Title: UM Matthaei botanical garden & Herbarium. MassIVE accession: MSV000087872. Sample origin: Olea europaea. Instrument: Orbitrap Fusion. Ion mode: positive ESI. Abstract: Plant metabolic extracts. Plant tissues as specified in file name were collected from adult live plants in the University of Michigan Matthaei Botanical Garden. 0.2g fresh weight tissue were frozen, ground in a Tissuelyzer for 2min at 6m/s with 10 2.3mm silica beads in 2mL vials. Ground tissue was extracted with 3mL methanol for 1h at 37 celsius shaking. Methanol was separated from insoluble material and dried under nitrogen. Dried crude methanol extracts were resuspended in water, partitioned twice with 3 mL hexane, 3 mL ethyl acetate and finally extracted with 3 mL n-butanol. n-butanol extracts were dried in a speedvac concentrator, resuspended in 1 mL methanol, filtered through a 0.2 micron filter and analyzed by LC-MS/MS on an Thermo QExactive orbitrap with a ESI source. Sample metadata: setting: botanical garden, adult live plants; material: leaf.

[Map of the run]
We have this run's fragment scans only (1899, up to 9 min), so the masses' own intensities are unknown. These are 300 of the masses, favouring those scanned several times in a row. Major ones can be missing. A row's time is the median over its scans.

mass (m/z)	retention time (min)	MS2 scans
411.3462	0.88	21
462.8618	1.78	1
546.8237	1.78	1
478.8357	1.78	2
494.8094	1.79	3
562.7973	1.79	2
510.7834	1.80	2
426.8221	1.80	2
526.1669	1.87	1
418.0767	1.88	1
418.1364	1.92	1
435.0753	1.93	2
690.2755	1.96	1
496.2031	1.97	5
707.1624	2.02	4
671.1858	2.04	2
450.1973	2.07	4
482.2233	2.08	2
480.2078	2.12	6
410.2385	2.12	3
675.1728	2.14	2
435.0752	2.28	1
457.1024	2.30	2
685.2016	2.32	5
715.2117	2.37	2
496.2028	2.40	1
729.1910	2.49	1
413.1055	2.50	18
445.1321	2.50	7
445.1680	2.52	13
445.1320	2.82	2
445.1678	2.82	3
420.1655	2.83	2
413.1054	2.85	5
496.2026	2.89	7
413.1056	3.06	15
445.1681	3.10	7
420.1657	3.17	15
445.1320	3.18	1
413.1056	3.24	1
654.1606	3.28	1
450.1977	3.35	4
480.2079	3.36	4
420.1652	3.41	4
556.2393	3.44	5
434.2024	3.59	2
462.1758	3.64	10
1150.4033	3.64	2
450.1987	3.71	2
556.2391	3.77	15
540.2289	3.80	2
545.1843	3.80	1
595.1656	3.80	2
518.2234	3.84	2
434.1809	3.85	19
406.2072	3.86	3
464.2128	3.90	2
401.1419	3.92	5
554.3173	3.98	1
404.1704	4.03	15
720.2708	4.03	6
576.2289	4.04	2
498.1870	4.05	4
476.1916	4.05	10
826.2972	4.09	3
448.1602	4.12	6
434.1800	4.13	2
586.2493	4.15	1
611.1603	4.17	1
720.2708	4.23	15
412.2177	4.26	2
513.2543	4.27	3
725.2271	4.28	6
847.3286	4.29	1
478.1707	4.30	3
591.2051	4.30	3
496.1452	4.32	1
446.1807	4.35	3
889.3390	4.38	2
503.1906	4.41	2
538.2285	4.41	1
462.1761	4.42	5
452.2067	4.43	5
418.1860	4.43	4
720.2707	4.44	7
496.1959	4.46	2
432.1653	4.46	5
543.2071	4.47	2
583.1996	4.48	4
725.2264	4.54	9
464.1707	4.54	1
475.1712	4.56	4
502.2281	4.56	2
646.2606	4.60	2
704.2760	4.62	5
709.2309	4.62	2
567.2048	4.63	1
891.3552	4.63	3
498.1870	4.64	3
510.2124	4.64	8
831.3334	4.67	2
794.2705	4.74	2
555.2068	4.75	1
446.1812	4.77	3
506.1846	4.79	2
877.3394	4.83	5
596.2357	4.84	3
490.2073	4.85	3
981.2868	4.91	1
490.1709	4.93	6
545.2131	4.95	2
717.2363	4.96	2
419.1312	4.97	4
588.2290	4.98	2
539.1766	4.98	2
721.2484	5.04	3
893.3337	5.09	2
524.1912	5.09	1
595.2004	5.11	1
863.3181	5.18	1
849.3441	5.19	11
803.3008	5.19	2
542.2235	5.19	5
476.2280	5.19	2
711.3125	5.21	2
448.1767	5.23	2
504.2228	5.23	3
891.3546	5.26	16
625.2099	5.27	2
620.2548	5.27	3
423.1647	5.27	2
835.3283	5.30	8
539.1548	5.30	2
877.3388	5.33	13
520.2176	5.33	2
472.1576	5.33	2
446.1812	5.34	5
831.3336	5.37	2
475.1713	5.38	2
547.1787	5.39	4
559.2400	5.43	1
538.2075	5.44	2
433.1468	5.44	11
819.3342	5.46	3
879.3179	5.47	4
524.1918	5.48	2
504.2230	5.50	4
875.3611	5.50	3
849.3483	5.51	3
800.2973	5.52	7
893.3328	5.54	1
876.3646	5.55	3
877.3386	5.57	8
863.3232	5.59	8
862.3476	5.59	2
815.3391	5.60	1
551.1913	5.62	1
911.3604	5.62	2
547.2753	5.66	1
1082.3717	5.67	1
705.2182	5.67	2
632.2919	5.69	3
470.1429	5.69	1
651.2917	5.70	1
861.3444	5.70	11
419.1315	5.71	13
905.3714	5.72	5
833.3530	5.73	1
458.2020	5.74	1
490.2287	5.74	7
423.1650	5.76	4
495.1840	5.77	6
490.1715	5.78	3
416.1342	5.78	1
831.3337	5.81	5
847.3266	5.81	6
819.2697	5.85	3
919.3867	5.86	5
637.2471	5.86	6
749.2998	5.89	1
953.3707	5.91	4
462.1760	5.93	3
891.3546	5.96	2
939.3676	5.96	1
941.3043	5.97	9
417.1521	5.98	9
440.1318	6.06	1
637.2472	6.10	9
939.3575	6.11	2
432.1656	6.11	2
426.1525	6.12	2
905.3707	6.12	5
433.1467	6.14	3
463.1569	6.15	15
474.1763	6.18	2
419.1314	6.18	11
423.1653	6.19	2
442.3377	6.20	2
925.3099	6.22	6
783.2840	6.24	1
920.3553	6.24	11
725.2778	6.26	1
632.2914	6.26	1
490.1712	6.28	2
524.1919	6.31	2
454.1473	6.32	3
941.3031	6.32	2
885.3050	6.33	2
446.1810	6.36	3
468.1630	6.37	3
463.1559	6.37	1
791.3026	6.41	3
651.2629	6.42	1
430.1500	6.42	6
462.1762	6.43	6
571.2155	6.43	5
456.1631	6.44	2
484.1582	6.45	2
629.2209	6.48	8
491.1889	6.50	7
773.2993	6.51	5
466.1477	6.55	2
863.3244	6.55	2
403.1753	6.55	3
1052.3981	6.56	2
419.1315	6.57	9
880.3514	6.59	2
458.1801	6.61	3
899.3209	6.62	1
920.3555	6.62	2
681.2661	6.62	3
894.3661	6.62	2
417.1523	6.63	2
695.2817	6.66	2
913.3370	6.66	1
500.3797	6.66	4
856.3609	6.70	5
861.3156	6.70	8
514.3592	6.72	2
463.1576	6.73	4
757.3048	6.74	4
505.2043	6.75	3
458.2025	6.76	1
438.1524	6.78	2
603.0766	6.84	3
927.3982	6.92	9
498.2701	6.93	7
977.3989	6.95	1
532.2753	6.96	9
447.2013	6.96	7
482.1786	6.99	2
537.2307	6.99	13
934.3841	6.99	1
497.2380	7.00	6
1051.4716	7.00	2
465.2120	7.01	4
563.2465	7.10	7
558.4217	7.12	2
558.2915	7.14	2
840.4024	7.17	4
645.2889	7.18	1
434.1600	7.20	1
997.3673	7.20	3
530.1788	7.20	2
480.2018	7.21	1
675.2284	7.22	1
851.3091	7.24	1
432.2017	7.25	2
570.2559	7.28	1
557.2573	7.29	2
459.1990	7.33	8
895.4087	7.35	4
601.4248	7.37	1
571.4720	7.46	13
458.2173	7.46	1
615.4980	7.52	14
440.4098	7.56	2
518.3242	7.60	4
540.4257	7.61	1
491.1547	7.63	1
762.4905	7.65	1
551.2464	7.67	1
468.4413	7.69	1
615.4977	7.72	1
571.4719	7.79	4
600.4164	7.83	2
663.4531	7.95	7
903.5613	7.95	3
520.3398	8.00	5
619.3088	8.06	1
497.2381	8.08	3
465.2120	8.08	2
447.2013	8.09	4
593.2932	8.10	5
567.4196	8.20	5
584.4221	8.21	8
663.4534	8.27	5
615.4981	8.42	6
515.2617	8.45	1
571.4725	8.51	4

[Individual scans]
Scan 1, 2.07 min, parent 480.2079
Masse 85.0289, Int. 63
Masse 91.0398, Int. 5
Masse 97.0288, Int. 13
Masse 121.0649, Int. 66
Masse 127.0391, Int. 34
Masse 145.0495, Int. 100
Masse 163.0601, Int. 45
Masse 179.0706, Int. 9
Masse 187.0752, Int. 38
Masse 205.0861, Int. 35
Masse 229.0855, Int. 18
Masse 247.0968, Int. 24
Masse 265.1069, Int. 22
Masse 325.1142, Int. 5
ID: Tentatively OCC1OC(OCCc2ccc(OC3OC(CO)C(O)C(O)C3O)cc2)C(O)C(O)C1O or a related isomer (C20H30O12, [M+NH4]+). Estimated probability 0.51.
Peak assignments:
247.0968 C14H15O4+
229.0855 C14H13O3+
205.0861 C12H13O3+
187.0752 C12H11O2+
179.0706 C10H11O3+
163.0601 C6H11O5+
145.0495 C6H9O4+
127.0391 C6H7O3+
121.0649 C8H9O+
97.0288 C5H5O2+
91.0398 C3H7O3+
85.0289 C4H5O2+

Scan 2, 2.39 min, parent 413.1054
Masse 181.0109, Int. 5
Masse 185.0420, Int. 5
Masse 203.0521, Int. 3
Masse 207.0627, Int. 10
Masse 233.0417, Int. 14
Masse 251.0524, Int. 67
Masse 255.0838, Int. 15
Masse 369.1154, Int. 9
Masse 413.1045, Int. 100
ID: [M+Na]+ of Secologanoside 7-methyl ester (C16H22O11); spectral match. C=CC1C(OC2OC(CO)C(O)C(O)C2O)OC=C(C(=O)O)C1CC(=O)O A positional isomer or stereoisomer could give the same spectrum. Compound class: Lipids and lipid-like molecules > Prenol lipids.
Peak assignments:
413.1045 C16H22NaO11+ (precursor)
369.1154 C15H22NaO9+ (CO2 lost)
255.0838 C10H16NaO6+
251.0524 C10H12NaO6+
233.0417 C10H10NaO5+
207.0627 C9H12NaO4+
203.0521 C6H12NaO6+
185.0420 C6H10NaO5+
181.0109 C6H6NaO5+

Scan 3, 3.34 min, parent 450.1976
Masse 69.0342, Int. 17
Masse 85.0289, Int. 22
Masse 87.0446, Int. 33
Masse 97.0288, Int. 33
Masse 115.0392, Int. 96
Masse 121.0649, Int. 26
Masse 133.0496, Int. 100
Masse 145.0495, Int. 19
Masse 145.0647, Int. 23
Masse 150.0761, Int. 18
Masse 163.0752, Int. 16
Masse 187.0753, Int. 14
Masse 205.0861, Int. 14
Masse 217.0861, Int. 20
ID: Putatively osmanthuside H (C19H28O11, [M+NH4]+): c1cc(CCOC2OC(COC3OCC(O)(CO)C3O)C(O)C(O)C2O)ccc1O The isomer Darendoside A (OCC1OC(OCCc2ccc(O)cc2)C(OC2OCC(O)(CO)C2O)C(O)C1O) fits about as well. Compound class: Organooxygen compounds.
Peak assignments:
217.0861 C13H13O3+
205.0861 C12H13O3+
187.0753 C12H11O2+
163.0752 C10H11O2+
150.0761 C5H12NO4+
145.0647 C10H9O+
145.0495 C6H9O4+
133.0496 C5H9O4+
121.0649 C8H9O+
115.0392 C5H7O3+
97.0288 C5H5O2+
87.0446 C4H7O2+
85.0289 C4H5O2+
69.0342 C4H5O+

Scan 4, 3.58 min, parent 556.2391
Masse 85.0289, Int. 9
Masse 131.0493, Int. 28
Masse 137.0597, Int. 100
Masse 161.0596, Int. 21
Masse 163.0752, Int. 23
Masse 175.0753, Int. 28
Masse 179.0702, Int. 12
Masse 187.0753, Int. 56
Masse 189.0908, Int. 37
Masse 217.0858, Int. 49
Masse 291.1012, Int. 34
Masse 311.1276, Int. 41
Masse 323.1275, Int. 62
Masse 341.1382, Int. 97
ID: COc1cc(C(O)C2COC(c3ccc(OC4OC(CO)C(O)C(O)C4O)c(OC)c3)C2CO)ccc1O or a close isomer (C26H34O12, [M+NH4]+). Estimated probability 0.93. Likely class: Lignan glycosides.
Possible structures for C26H34O12 [M+NH4]+ (probability):
olivil 4-O-glucopyranoside, COc1cc(CC2(O)COC(c3ccc(OC4OC(CO)C(O)C(O)C4O)c(OC)c3)C2CO)ccc1O 0.08
COc1cc(C(O)C2COC(c3ccc(OC4OC(CO)C(O)C(O)C4O)c(OC)c3)C2CO)ccc1O 0.08
Olivil 4'-O-glucoside, COc1cc(C2OCC(O)(Cc3ccc(OC4OC(CO)C(O)C(O)C4O)c(OC)c3)C2CO)ccc1O 0.06
COc1cc2c(cc1O)CC(O)(CO)C(CO)C2c1ccc(OC2OC(CO)C(O)C(O)C2O)c(OC)c1 0.05
Tanegoside (Not validated), COc1cc(C2OCC(C(OC3OC(CO)C(O)C(O)C3O)c3ccc(O)c(OC)c3)C2CO)ccc1O 0.04
other 0.69
Peak assignments:
291.1012 C19H15O3+
217.0858 C13H13O3+
189.0908 C12H13O2+
187.0753 C12H11O2+
179.0702 C10H11O3+
175.0753 C11H11O2+
163.0752 C10H11O2+
161.0596 C10H9O2+
131.0493 C9H7O+
85.0289 C4H5O2+

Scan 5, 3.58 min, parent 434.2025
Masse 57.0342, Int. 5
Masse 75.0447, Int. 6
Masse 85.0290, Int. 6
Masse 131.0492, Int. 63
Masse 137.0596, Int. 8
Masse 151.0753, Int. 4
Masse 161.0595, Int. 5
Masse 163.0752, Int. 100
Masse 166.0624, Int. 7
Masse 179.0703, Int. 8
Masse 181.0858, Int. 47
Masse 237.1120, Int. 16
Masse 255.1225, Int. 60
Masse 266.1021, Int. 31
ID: Tentatively COc1cc(C=CCO)ccc1OC(CO)COC1OC(CO)C(O)C(O)C1O or a related isomer (C19H28O10, [M+NH4]+). Estimated probability 0.52.
Possible structures for C19H28O10 [M+NH4]+ (probability):
COc1cc(C=CCO)ccc1OC(CO)COC1OC(CO)C(O)C(O)C1O 0.28
COc1cc(C=CCOC(CO)COC2OC(CO)C(O)C(O)C2O)ccc1O 0.13
other 0.59
Peak assignments:
255.1225 C13H19O5+
237.1120 C13H17O4+
181.0858 C10H13O3+
179.0703 C10H11O3+
163.0752 C10H11O2+
161.0595 C10H9O2+
151.0753 C9H11O2+
131.0492 C9H7O+
85.0290 C4H5O2+
75.0447 C3H7O2+
57.0342 C3H5O+

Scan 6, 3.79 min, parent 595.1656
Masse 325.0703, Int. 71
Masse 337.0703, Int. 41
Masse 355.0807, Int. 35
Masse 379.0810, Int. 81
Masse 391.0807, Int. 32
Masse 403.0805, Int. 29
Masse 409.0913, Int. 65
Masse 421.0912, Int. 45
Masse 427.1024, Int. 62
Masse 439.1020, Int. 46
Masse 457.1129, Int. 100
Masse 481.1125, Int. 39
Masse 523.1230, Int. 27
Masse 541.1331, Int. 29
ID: Level 2: Vicenin 2 | C27H30O15 | [M+H]+ | O=c1cc(-c2ccc(O)cc2)oc2c(C3OC(CO)C(O)C(O)C3O)c(O)c(C3OC(CO)C(O)C(O)C3O)c(O)c12. Compound class: Phenylpropanoids and polyketides / Flavonoids.
Peak assignments:
541.1331 C27H25O12+ (3 H2O lost)
523.1230 C27H23O11+
481.1125 C25H21O10+
457.1129 C23H21O10+
427.1024 C22H19O9+
355.0807 C19H15O7+
337.0703 C19H13O6+
325.0703 C18H13O6+

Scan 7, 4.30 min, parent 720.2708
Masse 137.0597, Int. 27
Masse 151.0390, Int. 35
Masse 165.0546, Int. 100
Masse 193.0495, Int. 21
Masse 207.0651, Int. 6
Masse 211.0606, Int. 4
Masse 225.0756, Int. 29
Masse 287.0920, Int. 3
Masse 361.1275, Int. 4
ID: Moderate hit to Neonuezhenide, CC=C1C(OC2OC(CO)C(O)C(O)C2O)OC=C(C(=O)OC)C1CC(=O)OCC1OC(OCCc2ccc(O)c(O)c2)C(O)C(O)C1O; C31H42O18 as [M+NH4]+. The formula is firmer than the structure. (Lipids and lipid-like molecules / Saccharolipids).
Peak assignments:
225.0756 C11H13O5+
211.0606 C10H11O5+
207.0651 C11H11O4+
193.0495 C10H9O4+
165.0546 C9H9O3+
151.0390 C8H7O3+

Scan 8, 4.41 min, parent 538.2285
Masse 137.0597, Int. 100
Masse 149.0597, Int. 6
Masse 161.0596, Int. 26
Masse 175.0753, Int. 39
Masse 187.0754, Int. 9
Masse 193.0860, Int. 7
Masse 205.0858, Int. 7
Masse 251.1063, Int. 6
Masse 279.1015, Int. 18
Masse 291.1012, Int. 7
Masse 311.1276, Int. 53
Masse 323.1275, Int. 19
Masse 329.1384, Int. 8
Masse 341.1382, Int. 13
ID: Tentatively COc1cc(C2Oc3c(OC)cc(C=CCO)cc3C2COC2OC(CO)C(O)C(O)C2O)ccc1O or a related isomer (C26H32O11, [M+NH4]+). Estimated probability 0.51. Likely class: 2-arylbenzofuran flavonoids.
Peak assignments:
341.1382 C20H21O5+
329.1384 C19H21O5+
311.1276 C19H19O4+
291.1012 C19H15O3+
279.1015 C18H15O3+
251.1063 C17H15O2+
205.0858 C12H13O3+
193.0860 C11H13O3+
187.0754 C12H11O2+
175.0753 C11H11O2+
161.0596 C10H9O2+
149.0597 C9H9O2+

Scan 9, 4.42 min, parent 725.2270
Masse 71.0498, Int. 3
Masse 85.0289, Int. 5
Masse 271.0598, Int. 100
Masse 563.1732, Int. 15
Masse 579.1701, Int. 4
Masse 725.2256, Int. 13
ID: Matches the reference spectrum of Ligustroflavone. Formula C33H40O18, ion [M+H]+, structure CC1OC(OCC2OC(Oc3cc(O)c4c(=O)cc(-c5ccc(O)cc5)oc4c3)C(OC3OC(C)C(O)C(O)C3O)C(O)C2O)C(O)C(O)C1O. Regioisomers cannot be ruled out by MS2. Belongs to Flavonoids.
Peak assignments:
725.2256 C33H41O18+ (precursor)
579.1701 C27H31O14+
271.0598 C15H11O5+
85.0289 C4H5O2+
71.0498 C4H7O+

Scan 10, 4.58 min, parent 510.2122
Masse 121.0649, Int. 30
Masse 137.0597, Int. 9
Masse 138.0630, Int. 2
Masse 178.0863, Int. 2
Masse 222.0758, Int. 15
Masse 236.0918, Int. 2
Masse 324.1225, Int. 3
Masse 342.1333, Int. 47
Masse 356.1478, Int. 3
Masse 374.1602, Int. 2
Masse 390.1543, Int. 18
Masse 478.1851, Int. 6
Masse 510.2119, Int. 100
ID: [M+H]+ of C28H31NO8, probably Erythro-canabisine H, COc1cc(C(O)C(CO)Oc2ccc(C=CC(=O)NCCc3ccc(O)cc3)cc2OC)ccc1O. This scan alone may not settle the call. Estimated probability 0.70.
Possible structures for C28H31NO8 [M+H]+ (probability):
Erythro-canabisine H, COc1cc(C(O)C(CO)Oc2ccc(C=CC(=O)NCCc3ccc(O)cc3)cc2OC)ccc1O 0.70
other 0.30
Peak assignments:
510.2119 C28H32NO8+ (precursor)
478.1851 C27H28NO7+ (CH4O lost)
390.1543 C20H24NO7+ (piece *NC(=O)C=Cc1ccc(OC(CO)C(O)c2ccc(O)c(OC)c2)c(OC)c1)
374.1602 C20H24NO6+
342.1333 C19H20NO5+
324.1225 C19H18NO4+
222.0758 C11H12NO4+
178.0863 C10H12NO2+
121.0649 C8H9O+ (piece *CCc1ccc(O)cc1)

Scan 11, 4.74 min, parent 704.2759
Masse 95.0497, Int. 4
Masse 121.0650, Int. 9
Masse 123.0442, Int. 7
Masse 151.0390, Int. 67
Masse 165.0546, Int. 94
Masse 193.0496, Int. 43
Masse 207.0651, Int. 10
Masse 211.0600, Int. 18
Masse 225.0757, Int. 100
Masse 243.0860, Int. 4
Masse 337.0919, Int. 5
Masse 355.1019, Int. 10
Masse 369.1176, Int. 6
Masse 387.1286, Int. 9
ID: Nuezhenide, C31H42O17, [M+NH4]+, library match (level 2). SMILES C(C(=O)OCC1OC(OCCc2ccc(O)cc2)C(O)C(O)C1O)C1C(C(=O)OC)=COC(OC2OC(CO)C(O)C(O)C2O)C1=CC Regioisomers cannot be ruled out by MS2. Class: Lipids and lipid-like molecules / Saccharolipids.
Peak assignments:
369.1176 C17H21O9+
355.1019 C16H19O9+
337.0919 C16H17O8+
225.0757 C11H13O5+
211.0600 C10H11O5+
207.0651 C11H11O4+
193.0496 C10H9O4+
165.0546 C9H9O3+
151.0390 C8H7O3+
121.0650 C8H9O+

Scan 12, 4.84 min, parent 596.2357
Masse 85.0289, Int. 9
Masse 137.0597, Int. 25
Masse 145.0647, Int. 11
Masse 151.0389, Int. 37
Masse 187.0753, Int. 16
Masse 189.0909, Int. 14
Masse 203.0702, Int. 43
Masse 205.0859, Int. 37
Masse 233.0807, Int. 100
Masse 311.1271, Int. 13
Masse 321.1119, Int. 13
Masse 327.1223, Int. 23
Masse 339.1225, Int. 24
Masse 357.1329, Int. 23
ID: C28H34O13, seen as [M+NH4]+. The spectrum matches 8-Hydroxypinoresinol-acetat, COc1cc(C2OCC3(OC(C)=O)C(c4ccc(OC5OC(CO)C(O)C(O)C5O)c(OC)c4)OCC23)ccc1O (MSI level 2). Regioisomers cannot be ruled out by MS2. Compound class: Lignans, neolignans and related compounds > Lignan glycosides.
Peak assignments:
357.1329 C20H21O6+
339.1225 C20H19O5+
327.1223 C19H19O5+
321.1119 C20H17O4+
311.1271 C19H19O4+
233.0807 C13H13O4+
205.0859 C12H13O3+
203.0702 C12H11O3+
189.0909 C12H13O2+
187.0753 C12H11O2+
151.0389 C8H7O3+
145.0647 C10H9O+
85.0289 C4H5O2+

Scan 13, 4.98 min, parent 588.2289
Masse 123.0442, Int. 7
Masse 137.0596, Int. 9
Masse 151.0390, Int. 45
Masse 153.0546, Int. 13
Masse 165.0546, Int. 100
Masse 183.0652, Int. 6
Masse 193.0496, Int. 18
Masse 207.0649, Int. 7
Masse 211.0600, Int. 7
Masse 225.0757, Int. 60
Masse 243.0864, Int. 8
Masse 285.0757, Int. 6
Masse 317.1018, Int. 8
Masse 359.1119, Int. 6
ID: Tentatively 2''-Methoxy-(S)-oleuropein, CC=C1C(OC2OC(CO)C(O)C(O)C2O)OC=C(C(=O)OC)C1CC(=O)OCC(OC)c1ccc(O)c(O)c1 or a related isomer (C26H34O14, [M+NH4]+). Estimated probability 0.52. Likely class: Prenol lipids.
Possible structures for C26H34O14 [M+NH4]+ (probability):
2''-Methoxy-(S)-oleuropein, CC=C1C(OC2OC(CO)C(O)C(O)C2O)OC=C(C(=O)OC)C1CC(=O)OCC(OC)c1ccc(O)c(O)c1 0.41
other 0.59
Peak assignments:
317.1018 C17H17O6+
285.0757 C16H13O5+
243.0864 C11H15O6+
225.0757 C11H13O5+
211.0600 C10H11O5+
207.0649 C11H11O4+
193.0496 C10H9O4+
183.0652 C9H11O4+
165.0546 C9H9O3+
153.0546 C8H9O3+
151.0390 C8H7O3+
123.0442 C7H7O2+

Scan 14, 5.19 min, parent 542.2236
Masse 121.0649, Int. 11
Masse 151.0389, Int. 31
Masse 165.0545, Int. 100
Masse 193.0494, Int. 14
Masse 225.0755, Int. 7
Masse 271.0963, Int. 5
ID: Tentatively Ligstroside, CC=C1C(OC2OC(CO)C(O)C(O)C2O)OC=C(C(=O)OC)C1CC(=O)OCCc1ccc(O)cc1 or a related isomer (C25H32O12, [M+NH4]+). Estimated probability 0.52. Likely class: Prenol lipids.
Possible structures for C25H32O12 [M+NH4]+ (probability):
Ligstroside, CC=C1C(OC2OC(CO)C(O)C(O)C2O)OC=C(C(=O)OC)C1CC(=O)OCCc1ccc(O)cc1 0.24
CC=C1C(OC2OC(CO)C(O)C(O)C2O)OC=C(C(=O)OC)C1CC(=O)Oc1ccc(CCO)cc1 0.09
other 0.67
Peak assignments:
271.0963 C16H15O4+
225.0755 C11H13O5+
193.0494 C10H9O4+
165.0545 C9H9O3+
151.0389 C8H7O3+
121.0649 C8H9O+

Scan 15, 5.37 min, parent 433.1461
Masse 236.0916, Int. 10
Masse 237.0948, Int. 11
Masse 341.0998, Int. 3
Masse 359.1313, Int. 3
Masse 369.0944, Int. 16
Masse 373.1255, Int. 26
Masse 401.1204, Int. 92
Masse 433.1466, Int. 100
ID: Tentatively COC(=O)C1=COC(C)C(C(O)OC)C1CC(=O)OCCc1ccc(O)c(O)c1 (C20H26O9, [M+Na]+). Estimated probability 0.65. Likely class: Phenols.
Possible structures for C20H26O9 [M+Na]+ (probability):
COC(=O)C1=COC(C)C(C(O)OC)C1CC(=O)OCCc1ccc(O)c(O)c1 0.65
COC(=O)C1C(OC)OC(OC)C2C(C)(O)C(OC(=O)c3ccccc3)CC12O 0.07
other 0.28
Peak assignments:
433.1466 C20H26NaO9+ (precursor)
401.1204 C19H22NaO8+ (CH4O lost)
373.1255 C18H22NaO7+ (C2H4O2 lost)

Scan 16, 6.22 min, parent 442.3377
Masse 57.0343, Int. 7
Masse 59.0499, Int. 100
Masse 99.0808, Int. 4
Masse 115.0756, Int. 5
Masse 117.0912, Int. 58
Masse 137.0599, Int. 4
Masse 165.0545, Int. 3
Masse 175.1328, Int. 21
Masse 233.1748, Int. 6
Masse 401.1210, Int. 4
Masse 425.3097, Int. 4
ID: [M+NH4]+ of C21H44O8, probably PPG (7), CC(O)COC(C)COC(C)COC(C)COC(C)COC(C)COC(C)CO. Estimated probability 0.86. Likely class: Organooxygen compounds.
Possible structures for C21H44O8 [M+NH4]+ (probability):
PPG (7), CC(O)COC(C)COC(C)COC(C)COC(C)COC(C)COC(C)CO 0.86
CC(O)COCC(C)OCC(C)OCC(C)OCC(C)OCC(C)OCC(C)O 0.03
other 0.11
Peak assignments:
425.3097 C21H45O8+ (NH3 lost)
233.1748 C12H25O4+
175.1328 C9H19O3+
117.0912 C6H13O2+
115.0756 C6H11O2+
59.0499 C3H7O+
57.0343 C3H5O+

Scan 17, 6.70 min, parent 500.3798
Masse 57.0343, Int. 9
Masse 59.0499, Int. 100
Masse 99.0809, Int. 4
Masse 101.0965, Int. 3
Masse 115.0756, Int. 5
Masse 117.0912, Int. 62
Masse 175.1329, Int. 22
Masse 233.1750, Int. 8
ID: [M+NH4]+ of C24H50O9, probably PPG (8), CC(O)COC(C)COC(C)COC(C)COC(C)COC(C)COC(C)COC(C)CO. Estimated probability 0.72. Likely class: Organooxygen compounds.
Possible structures for C24H50O9 [M+NH4]+ (probability):
PPG (8), CC(O)COC(C)COC(C)COC(C)COC(C)COC(C)COC(C)COC(C)CO 0.72
CC(O)COC(C)COC(C)COC(C)COCC(C)OCC(C)OCC(C)OCC(C)O 0.06
other 0.22
Peak assignments:
233.1750 C12H25O4+
175.1329 C9H19O3+
117.0912 C6H13O2+
115.0756 C6H11O2+
59.0499 C3H7O+
57.0343 C3H5O+

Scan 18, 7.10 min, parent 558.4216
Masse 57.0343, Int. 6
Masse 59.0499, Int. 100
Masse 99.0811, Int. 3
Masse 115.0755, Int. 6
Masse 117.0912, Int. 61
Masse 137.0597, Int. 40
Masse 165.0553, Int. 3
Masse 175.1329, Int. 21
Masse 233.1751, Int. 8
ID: PPG (9), CC(O)COC(C)COC(C)COC(C)COC(C)COC(C)COC(C)COC(C)COC(C)CO; C27H56O10, [M+NH4]+. No standard was run. Estimated probability 0.94. Likely class: Organooxygen compounds.
Possible structures for C27H56O10 [M+NH4]+ (probability):
PPG (9), CC(O)COC(C)COC(C)COC(C)COC(C)COC(C)COC(C)COC(C)COC(C)CO 0.94
other 0.06
Peak assignments:
233.1751 C12H25O4+
175.1329 C9H19O3+
117.0912 C6H13O2+
115.0755 C6H11O2+
59.0499 C3H7O+
57.0343 C3H5O+

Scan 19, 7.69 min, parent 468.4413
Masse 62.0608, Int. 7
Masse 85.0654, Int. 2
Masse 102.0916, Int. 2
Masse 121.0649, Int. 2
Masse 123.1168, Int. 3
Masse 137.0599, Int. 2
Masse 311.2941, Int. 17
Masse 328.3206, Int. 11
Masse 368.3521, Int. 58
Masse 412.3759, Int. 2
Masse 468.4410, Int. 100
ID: Likely CCCCCCCCCCCCCCCCCC(=O)OCCN1C(C)(C)CC(O)CC1(C)C or a close isomer (C29H57NO3, [M+H]+). Estimated probability 0.71. Likely class: Fatty Acyls.
Peak assignments:
468.4410 C29H58NO3+ (precursor)
368.3521 C23H46NO2+
328.3206 C20H42NO2+
311.2941 C20H39O2+
123.1168 C9H15+
102.0916 C5H12NO+
85.0654 C5H9O+
62.0608 C2H8NO+

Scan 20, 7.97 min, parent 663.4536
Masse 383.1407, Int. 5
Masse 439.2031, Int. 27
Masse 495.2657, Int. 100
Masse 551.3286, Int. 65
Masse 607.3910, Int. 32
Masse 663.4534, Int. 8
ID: [M+H]+ of Tris(2,4-di-tert-butylphenyl)phosphate (C42H63O4P); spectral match. CC(C)(C)c1ccc(OP(=O)(Oc2ccc(C(C)(C)C)cc2C(C)(C)C)Oc2ccc(C(C)(C)C)cc2C(C)(C)C)c(C(C)(C)C)c1 No standard was run, so an isomer is possible. Class: Organic phosphoric acids and derivatives.
Peak assignments:
663.4534 C42H64O4P+ (precursor)
607.3910 C38H56O4P+ (C4H8 lost)
551.3286 C34H48O4P+
495.2657 C30H40O4P+
439.2031 C26H32O4P+
383.1407 C22H24O4P+

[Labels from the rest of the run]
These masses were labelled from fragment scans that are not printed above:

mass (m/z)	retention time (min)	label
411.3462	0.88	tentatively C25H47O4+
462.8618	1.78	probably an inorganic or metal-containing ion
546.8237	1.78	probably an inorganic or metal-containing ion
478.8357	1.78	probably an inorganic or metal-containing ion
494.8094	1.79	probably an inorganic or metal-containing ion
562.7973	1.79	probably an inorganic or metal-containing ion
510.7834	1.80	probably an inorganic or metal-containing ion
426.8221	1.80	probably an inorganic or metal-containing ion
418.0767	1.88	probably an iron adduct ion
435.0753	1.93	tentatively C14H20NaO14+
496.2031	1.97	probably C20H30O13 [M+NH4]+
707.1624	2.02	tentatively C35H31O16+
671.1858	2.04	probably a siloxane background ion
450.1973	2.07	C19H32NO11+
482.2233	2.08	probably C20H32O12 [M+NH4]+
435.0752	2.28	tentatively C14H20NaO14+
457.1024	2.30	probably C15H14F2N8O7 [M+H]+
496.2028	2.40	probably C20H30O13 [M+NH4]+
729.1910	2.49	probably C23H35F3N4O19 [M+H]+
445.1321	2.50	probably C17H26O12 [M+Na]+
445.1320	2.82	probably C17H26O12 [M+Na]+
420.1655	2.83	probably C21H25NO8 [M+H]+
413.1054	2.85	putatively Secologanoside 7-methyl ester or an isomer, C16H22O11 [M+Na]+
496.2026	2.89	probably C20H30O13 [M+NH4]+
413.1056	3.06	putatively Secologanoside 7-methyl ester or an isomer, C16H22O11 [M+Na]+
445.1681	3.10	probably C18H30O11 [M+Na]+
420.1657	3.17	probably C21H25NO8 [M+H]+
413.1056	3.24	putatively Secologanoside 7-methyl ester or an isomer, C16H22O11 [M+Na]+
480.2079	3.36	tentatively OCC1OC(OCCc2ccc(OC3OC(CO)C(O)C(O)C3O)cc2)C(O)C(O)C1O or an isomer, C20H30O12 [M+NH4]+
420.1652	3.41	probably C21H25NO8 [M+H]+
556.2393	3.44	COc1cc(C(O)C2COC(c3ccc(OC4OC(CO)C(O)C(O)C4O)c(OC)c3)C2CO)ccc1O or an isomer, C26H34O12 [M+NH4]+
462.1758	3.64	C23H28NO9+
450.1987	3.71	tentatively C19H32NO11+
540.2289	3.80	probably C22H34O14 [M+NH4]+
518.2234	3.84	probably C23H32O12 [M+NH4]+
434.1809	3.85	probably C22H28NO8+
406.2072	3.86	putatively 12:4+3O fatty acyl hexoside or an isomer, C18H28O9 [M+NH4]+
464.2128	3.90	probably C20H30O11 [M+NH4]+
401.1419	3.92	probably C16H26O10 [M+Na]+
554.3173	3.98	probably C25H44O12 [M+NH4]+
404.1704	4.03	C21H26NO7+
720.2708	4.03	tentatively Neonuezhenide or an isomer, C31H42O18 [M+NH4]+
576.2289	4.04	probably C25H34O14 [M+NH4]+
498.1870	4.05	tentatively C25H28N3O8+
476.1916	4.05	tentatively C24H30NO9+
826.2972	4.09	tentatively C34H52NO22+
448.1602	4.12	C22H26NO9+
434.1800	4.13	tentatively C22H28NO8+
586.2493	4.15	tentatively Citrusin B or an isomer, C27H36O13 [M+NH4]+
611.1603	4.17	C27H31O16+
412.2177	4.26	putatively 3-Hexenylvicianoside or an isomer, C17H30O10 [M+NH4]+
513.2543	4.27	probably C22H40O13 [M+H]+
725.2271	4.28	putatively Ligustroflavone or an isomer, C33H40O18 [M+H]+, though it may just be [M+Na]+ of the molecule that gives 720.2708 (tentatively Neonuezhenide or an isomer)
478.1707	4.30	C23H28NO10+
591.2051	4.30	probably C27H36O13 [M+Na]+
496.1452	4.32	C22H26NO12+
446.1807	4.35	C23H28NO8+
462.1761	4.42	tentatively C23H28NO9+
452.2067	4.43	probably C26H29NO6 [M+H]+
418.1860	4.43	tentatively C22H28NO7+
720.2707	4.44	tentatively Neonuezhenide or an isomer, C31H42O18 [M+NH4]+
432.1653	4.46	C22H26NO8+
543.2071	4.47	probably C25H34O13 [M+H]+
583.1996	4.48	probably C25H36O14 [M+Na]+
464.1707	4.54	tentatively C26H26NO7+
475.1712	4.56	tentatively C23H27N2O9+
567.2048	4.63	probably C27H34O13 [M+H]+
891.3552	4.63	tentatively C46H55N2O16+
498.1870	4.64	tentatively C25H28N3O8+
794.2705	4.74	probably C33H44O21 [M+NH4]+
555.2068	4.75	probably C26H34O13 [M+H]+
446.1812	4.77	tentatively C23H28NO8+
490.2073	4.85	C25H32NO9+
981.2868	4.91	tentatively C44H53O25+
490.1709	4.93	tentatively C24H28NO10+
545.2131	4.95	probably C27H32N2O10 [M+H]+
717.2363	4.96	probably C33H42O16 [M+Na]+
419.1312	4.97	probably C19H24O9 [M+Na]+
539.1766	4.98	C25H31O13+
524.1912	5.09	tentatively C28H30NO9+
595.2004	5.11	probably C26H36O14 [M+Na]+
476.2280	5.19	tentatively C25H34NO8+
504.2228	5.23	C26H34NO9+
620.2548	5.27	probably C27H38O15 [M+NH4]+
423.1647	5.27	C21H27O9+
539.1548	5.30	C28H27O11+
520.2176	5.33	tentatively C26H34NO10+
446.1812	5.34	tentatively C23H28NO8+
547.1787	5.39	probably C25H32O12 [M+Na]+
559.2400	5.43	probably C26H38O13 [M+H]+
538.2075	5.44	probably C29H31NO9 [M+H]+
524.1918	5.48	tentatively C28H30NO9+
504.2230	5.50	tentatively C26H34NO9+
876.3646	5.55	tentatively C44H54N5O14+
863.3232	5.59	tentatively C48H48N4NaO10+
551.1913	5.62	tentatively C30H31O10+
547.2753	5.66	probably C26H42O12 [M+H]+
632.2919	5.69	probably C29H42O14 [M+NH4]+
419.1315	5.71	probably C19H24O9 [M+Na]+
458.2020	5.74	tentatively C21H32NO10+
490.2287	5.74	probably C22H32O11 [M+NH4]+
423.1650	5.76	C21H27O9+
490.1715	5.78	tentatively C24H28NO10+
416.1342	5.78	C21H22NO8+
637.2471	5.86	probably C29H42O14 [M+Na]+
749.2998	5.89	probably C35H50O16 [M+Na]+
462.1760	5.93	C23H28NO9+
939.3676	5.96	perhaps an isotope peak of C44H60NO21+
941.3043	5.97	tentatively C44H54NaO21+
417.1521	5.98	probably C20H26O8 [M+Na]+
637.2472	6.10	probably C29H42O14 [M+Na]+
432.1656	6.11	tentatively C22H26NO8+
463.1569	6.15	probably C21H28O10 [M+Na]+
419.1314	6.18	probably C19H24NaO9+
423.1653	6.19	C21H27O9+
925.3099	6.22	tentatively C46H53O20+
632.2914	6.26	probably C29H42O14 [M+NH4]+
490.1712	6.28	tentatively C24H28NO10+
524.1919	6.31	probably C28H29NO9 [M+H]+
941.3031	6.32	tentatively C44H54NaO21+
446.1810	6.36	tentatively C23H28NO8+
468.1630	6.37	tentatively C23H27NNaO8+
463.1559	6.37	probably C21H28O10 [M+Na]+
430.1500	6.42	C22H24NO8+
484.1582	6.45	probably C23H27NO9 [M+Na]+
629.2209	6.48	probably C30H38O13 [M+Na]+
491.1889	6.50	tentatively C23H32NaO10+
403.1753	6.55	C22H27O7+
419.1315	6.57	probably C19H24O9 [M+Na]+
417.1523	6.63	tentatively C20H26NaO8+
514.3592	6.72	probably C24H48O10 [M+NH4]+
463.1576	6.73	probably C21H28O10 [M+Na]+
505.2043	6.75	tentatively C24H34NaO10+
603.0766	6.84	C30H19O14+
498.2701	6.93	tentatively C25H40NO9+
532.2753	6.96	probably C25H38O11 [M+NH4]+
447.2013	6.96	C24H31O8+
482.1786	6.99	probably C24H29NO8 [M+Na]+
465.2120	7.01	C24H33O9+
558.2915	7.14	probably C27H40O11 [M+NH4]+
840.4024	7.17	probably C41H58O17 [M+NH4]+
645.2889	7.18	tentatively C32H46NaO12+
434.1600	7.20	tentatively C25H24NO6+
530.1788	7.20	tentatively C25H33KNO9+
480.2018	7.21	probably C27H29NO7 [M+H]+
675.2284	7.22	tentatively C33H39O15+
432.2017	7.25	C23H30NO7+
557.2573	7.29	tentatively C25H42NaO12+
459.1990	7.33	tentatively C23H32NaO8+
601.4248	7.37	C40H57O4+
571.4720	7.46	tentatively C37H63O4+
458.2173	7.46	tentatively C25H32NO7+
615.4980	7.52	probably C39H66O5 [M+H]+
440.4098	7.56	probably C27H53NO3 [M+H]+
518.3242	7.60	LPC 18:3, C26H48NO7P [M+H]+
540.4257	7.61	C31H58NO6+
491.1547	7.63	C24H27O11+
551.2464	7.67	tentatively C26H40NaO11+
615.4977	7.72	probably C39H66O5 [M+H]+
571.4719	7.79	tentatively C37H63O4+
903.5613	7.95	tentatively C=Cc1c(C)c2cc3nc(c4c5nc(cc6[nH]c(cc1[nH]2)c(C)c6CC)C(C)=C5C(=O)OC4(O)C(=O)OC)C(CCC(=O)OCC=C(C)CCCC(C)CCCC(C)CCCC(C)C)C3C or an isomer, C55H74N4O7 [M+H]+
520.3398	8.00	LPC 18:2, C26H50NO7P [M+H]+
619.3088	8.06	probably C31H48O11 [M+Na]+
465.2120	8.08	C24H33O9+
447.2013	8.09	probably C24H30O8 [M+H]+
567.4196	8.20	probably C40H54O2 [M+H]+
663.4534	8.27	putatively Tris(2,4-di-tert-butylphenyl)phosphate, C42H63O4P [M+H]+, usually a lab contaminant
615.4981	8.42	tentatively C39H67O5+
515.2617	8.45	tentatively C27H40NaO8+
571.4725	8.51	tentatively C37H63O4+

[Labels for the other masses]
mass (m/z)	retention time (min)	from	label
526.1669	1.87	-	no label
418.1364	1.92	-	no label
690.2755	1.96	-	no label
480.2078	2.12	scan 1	tentatively OCC1OC(OCCc2ccc(OC3OC(CO)C(O)C(O)C3O)cc2)C(O)C(O)C1O or an isomer, C20H30O12 [M+NH4]+
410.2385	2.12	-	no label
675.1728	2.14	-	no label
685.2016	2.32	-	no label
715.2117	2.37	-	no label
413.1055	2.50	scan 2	putatively Secologanoside 7-methyl ester or an isomer, C16H22O11 [M+Na]+
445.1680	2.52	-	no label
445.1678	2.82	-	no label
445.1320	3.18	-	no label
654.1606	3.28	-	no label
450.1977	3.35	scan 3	putatively osmanthuside H or an isomer, C19H28O11 [M+NH4]+
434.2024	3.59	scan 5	tentatively COc1cc(C=CCO)ccc1OC(CO)COC1OC(CO)C(O)C(O)C1O or an isomer, C19H28O10 [M+NH4]+
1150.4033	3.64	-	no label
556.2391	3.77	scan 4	COc1cc(C(O)C2COC(c3ccc(OC4OC(CO)C(O)C(O)C4O)c(OC)c3)C2CO)ccc1O or an isomer, C26H34O12 [M+NH4]+
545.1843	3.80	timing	probably [M+Na]+ of the molecule that gives 540.2289 (C22H34O14)
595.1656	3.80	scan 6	putatively Vicenin 2, C27H30O15 [M+H]+
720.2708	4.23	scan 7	tentatively Neonuezhenide or an isomer, C31H42O18 [M+NH4]+
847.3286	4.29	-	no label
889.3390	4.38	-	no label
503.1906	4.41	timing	probably [M+H-H2O]+ of the molecule that gives 538.2285 (C26H32O11)
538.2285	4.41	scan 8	tentatively COc1cc(C2Oc3c(OC)cc(C=CCO)cc3C2COC2OC(CO)C(O)C(O)C2O)ccc1O or an isomer, C26H32O11 [M+NH4]+
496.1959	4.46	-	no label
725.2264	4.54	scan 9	putatively Ligustroflavone or an isomer, C33H40O18 [M+H]+
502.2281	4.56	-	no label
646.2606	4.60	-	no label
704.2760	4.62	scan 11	putatively Nuezhenide or an isomer, C31H42O17 [M+NH4]+
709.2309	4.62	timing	probably [M+Na]+ of the molecule that gives 704.2760 (putatively Nuezhenide or an isomer)
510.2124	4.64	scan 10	likely Erythro-canabisine H, C28H31NO8 [M+H]+
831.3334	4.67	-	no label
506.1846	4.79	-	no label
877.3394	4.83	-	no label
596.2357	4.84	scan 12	putatively 8-Hydroxypinoresinol-acetat or an isomer, C28H34O13 [M+NH4]+
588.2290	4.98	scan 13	tentatively 2''-Methoxy-(S)-oleuropein or an isomer, C26H34O14 [M+NH4]+
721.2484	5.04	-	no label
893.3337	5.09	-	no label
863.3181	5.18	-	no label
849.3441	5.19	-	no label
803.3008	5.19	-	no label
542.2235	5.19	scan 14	tentatively Ligstroside or an isomer, C25H32O12 [M+NH4]+
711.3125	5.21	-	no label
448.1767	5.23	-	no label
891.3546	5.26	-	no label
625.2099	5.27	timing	probably [M+Na]+ of the molecule that gives 620.2548 (C27H38O15)
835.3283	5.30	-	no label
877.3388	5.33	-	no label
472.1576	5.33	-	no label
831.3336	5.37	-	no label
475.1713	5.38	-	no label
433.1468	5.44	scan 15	tentatively COC(=O)C1=COC(C)C(C(O)OC)C1CC(=O)OCCc1ccc(O)c(O)c1, C20H26O9 [M+Na]+
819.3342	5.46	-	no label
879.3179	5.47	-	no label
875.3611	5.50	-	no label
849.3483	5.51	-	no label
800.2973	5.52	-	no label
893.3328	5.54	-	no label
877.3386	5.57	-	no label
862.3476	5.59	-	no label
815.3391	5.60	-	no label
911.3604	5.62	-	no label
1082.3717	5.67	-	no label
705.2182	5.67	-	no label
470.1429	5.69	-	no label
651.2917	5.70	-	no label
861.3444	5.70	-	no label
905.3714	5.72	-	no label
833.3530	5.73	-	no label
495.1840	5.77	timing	probably [M+Na]+ of the molecule that gives 490.2287 (C22H32O11)
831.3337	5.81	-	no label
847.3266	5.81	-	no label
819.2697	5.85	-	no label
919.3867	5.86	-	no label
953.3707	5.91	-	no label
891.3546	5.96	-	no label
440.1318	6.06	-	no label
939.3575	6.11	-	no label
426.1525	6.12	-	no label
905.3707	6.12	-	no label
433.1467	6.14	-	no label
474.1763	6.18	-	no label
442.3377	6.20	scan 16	likely PPG (7), C21H44O8 [M+NH4]+, usually a lab contaminant
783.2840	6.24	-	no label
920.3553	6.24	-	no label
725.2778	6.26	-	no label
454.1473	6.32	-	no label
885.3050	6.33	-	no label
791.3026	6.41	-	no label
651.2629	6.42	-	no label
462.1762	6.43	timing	probably [M+H]+ of the molecule that gives 484.1582 (C23H27NO9)
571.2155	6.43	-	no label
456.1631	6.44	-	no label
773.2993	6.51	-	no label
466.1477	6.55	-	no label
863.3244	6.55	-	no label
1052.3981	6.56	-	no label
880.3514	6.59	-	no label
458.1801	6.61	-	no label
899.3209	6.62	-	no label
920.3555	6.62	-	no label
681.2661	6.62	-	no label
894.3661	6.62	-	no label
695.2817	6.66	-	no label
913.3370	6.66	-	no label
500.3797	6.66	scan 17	likely PPG (8), C24H50O9 [M+NH4]+, usually a lab contaminant
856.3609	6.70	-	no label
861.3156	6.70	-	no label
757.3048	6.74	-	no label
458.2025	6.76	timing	probably [M+NH4]+ of the molecule that gives 463.1576 (C21H28O10)
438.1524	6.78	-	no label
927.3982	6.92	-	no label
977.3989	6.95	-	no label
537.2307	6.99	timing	probably [M+Na]+ of the molecule that gives 532.2753 (C25H38O11)
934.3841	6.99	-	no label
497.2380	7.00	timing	probably [M+H-H2O]+ of the molecule that gives 532.2753 (C25H38O11)
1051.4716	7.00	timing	probably [2M+Na]+ of the molecule that gives 532.2753 (C25H38O11)
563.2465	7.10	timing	probably [M+Na]+ of the molecule that gives 558.2915 (C27H40O11)
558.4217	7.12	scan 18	PPG (9), C27H56O10 [M+NH4]+, usually a lab contaminant
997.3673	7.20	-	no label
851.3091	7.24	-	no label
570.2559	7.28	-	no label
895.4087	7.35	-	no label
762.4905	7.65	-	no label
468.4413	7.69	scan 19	likely CCCCCCCCCCCCCCCCCC(=O)OCCN1C(C)(C)CC(O)CC1(C)C or an isomer, C29H57NO3 [M+H]+, usually a lab contaminant
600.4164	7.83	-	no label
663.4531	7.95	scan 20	putatively Tris(2,4-di-tert-butylphenyl)phosphate, C42H63O4P [M+H]+, usually a lab contaminant
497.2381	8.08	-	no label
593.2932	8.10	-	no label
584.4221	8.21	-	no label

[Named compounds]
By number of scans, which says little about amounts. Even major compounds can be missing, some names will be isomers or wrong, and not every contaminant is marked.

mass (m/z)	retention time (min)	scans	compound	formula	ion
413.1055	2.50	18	putatively Secologanoside 7-methyl ester or an isomer	C16H22O11	[M+Na]+
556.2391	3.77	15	COc1cc(C(O)C2COC(c3ccc(OC4OC(CO)C(O)C(O)C4O)c(OC)c3)C2CO)ccc1O or an isomer	C26H34O12	[M+NH4]+
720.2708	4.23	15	tentatively Neonuezhenide or an isomer	C31H42O18	[M+NH4]+
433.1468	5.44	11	tentatively COC(=O)C1=COC(C)C(C(O)OC)C1CC(=O)OCCc1ccc(O)c(O)c1	C20H26O9	[M+Na]+
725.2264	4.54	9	putatively Ligustroflavone or an isomer	C33H40O18	[M+H]+
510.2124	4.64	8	likely Erythro-canabisine H	C28H31NO8	[M+H]+
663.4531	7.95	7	putatively Tris(2,4-di-tert-butylphenyl)phosphate, usually a lab contaminant	C42H63O4P	[M+H]+
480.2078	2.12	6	tentatively OCC1OC(OCCc2ccc(OC3OC(CO)C(O)C(O)C3O)cc2)C(O)C(O)C1O or an isomer	C20H30O12	[M+NH4]+
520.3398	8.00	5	LPC 18:2	C26H50NO7P	[M+H]+
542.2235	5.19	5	tentatively Ligstroside or an isomer	C25H32O12	[M+NH4]+
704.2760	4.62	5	putatively Nuezhenide or an isomer	C31H42O17	[M+NH4]+
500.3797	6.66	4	likely PPG (8), usually a lab contaminant	C24H50O9	[M+NH4]+
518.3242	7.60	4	LPC 18:3	C26H48NO7P	[M+H]+
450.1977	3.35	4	putatively osmanthuside H or an isomer	C19H28O11	[M+NH4]+
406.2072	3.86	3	putatively 12:4+3O fatty acyl hexoside or an isomer	C18H28O9	[M+NH4]+
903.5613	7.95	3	tentatively C=Cc1c(C)c2cc3nc(c4c5nc(cc6[nH]c(cc1[nH]2)c(C)c6CC)C(C)=C5C(=O)OC4(O)C(=O)OC)C(CCC(=O)OCC=C(C)CCCC(C)CCCC(C)CCCC(C)C)C3C or an isomer	C55H74N4O7	[M+H]+
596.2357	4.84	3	putatively 8-Hydroxypinoresinol-acetat or an isomer	C28H34O13	[M+NH4]+
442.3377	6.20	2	likely PPG (7), usually a lab contaminant	C21H44O8	[M+NH4]+
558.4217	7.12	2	PPG (9), usually a lab contaminant	C27H56O10	[M+NH4]+
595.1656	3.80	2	putatively Vicenin 2	C27H30O15	[M+H]+
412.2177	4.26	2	putatively 3-Hexenylvicianoside or an isomer	C17H30O10	[M+NH4]+
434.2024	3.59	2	tentatively COc1cc(C=CCO)ccc1OC(CO)COC1OC(CO)C(O)C(O)C1O or an isomer	C19H28O10	[M+NH4]+
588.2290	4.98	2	tentatively 2''-Methoxy-(S)-oleuropein or an isomer	C26H34O14	[M+NH4]+
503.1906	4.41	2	tentatively COc1cc(C2Oc3c(OC)cc(C=CCO)cc3C2COC2OC(CO)C(O)C(O)C2O)ccc1O or an isomer	C26H32O11	probably [M+H-H2O]+
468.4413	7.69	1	likely CCCCCCCCCCCCCCCCCC(=O)OCCN1C(C)(C)CC(O)CC1(C)C or an isomer, usually a lab contaminant	C29H57NO3	[M+H]+
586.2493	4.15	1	tentatively Citrusin B or an isomer	C27H36O13	[M+NH4]+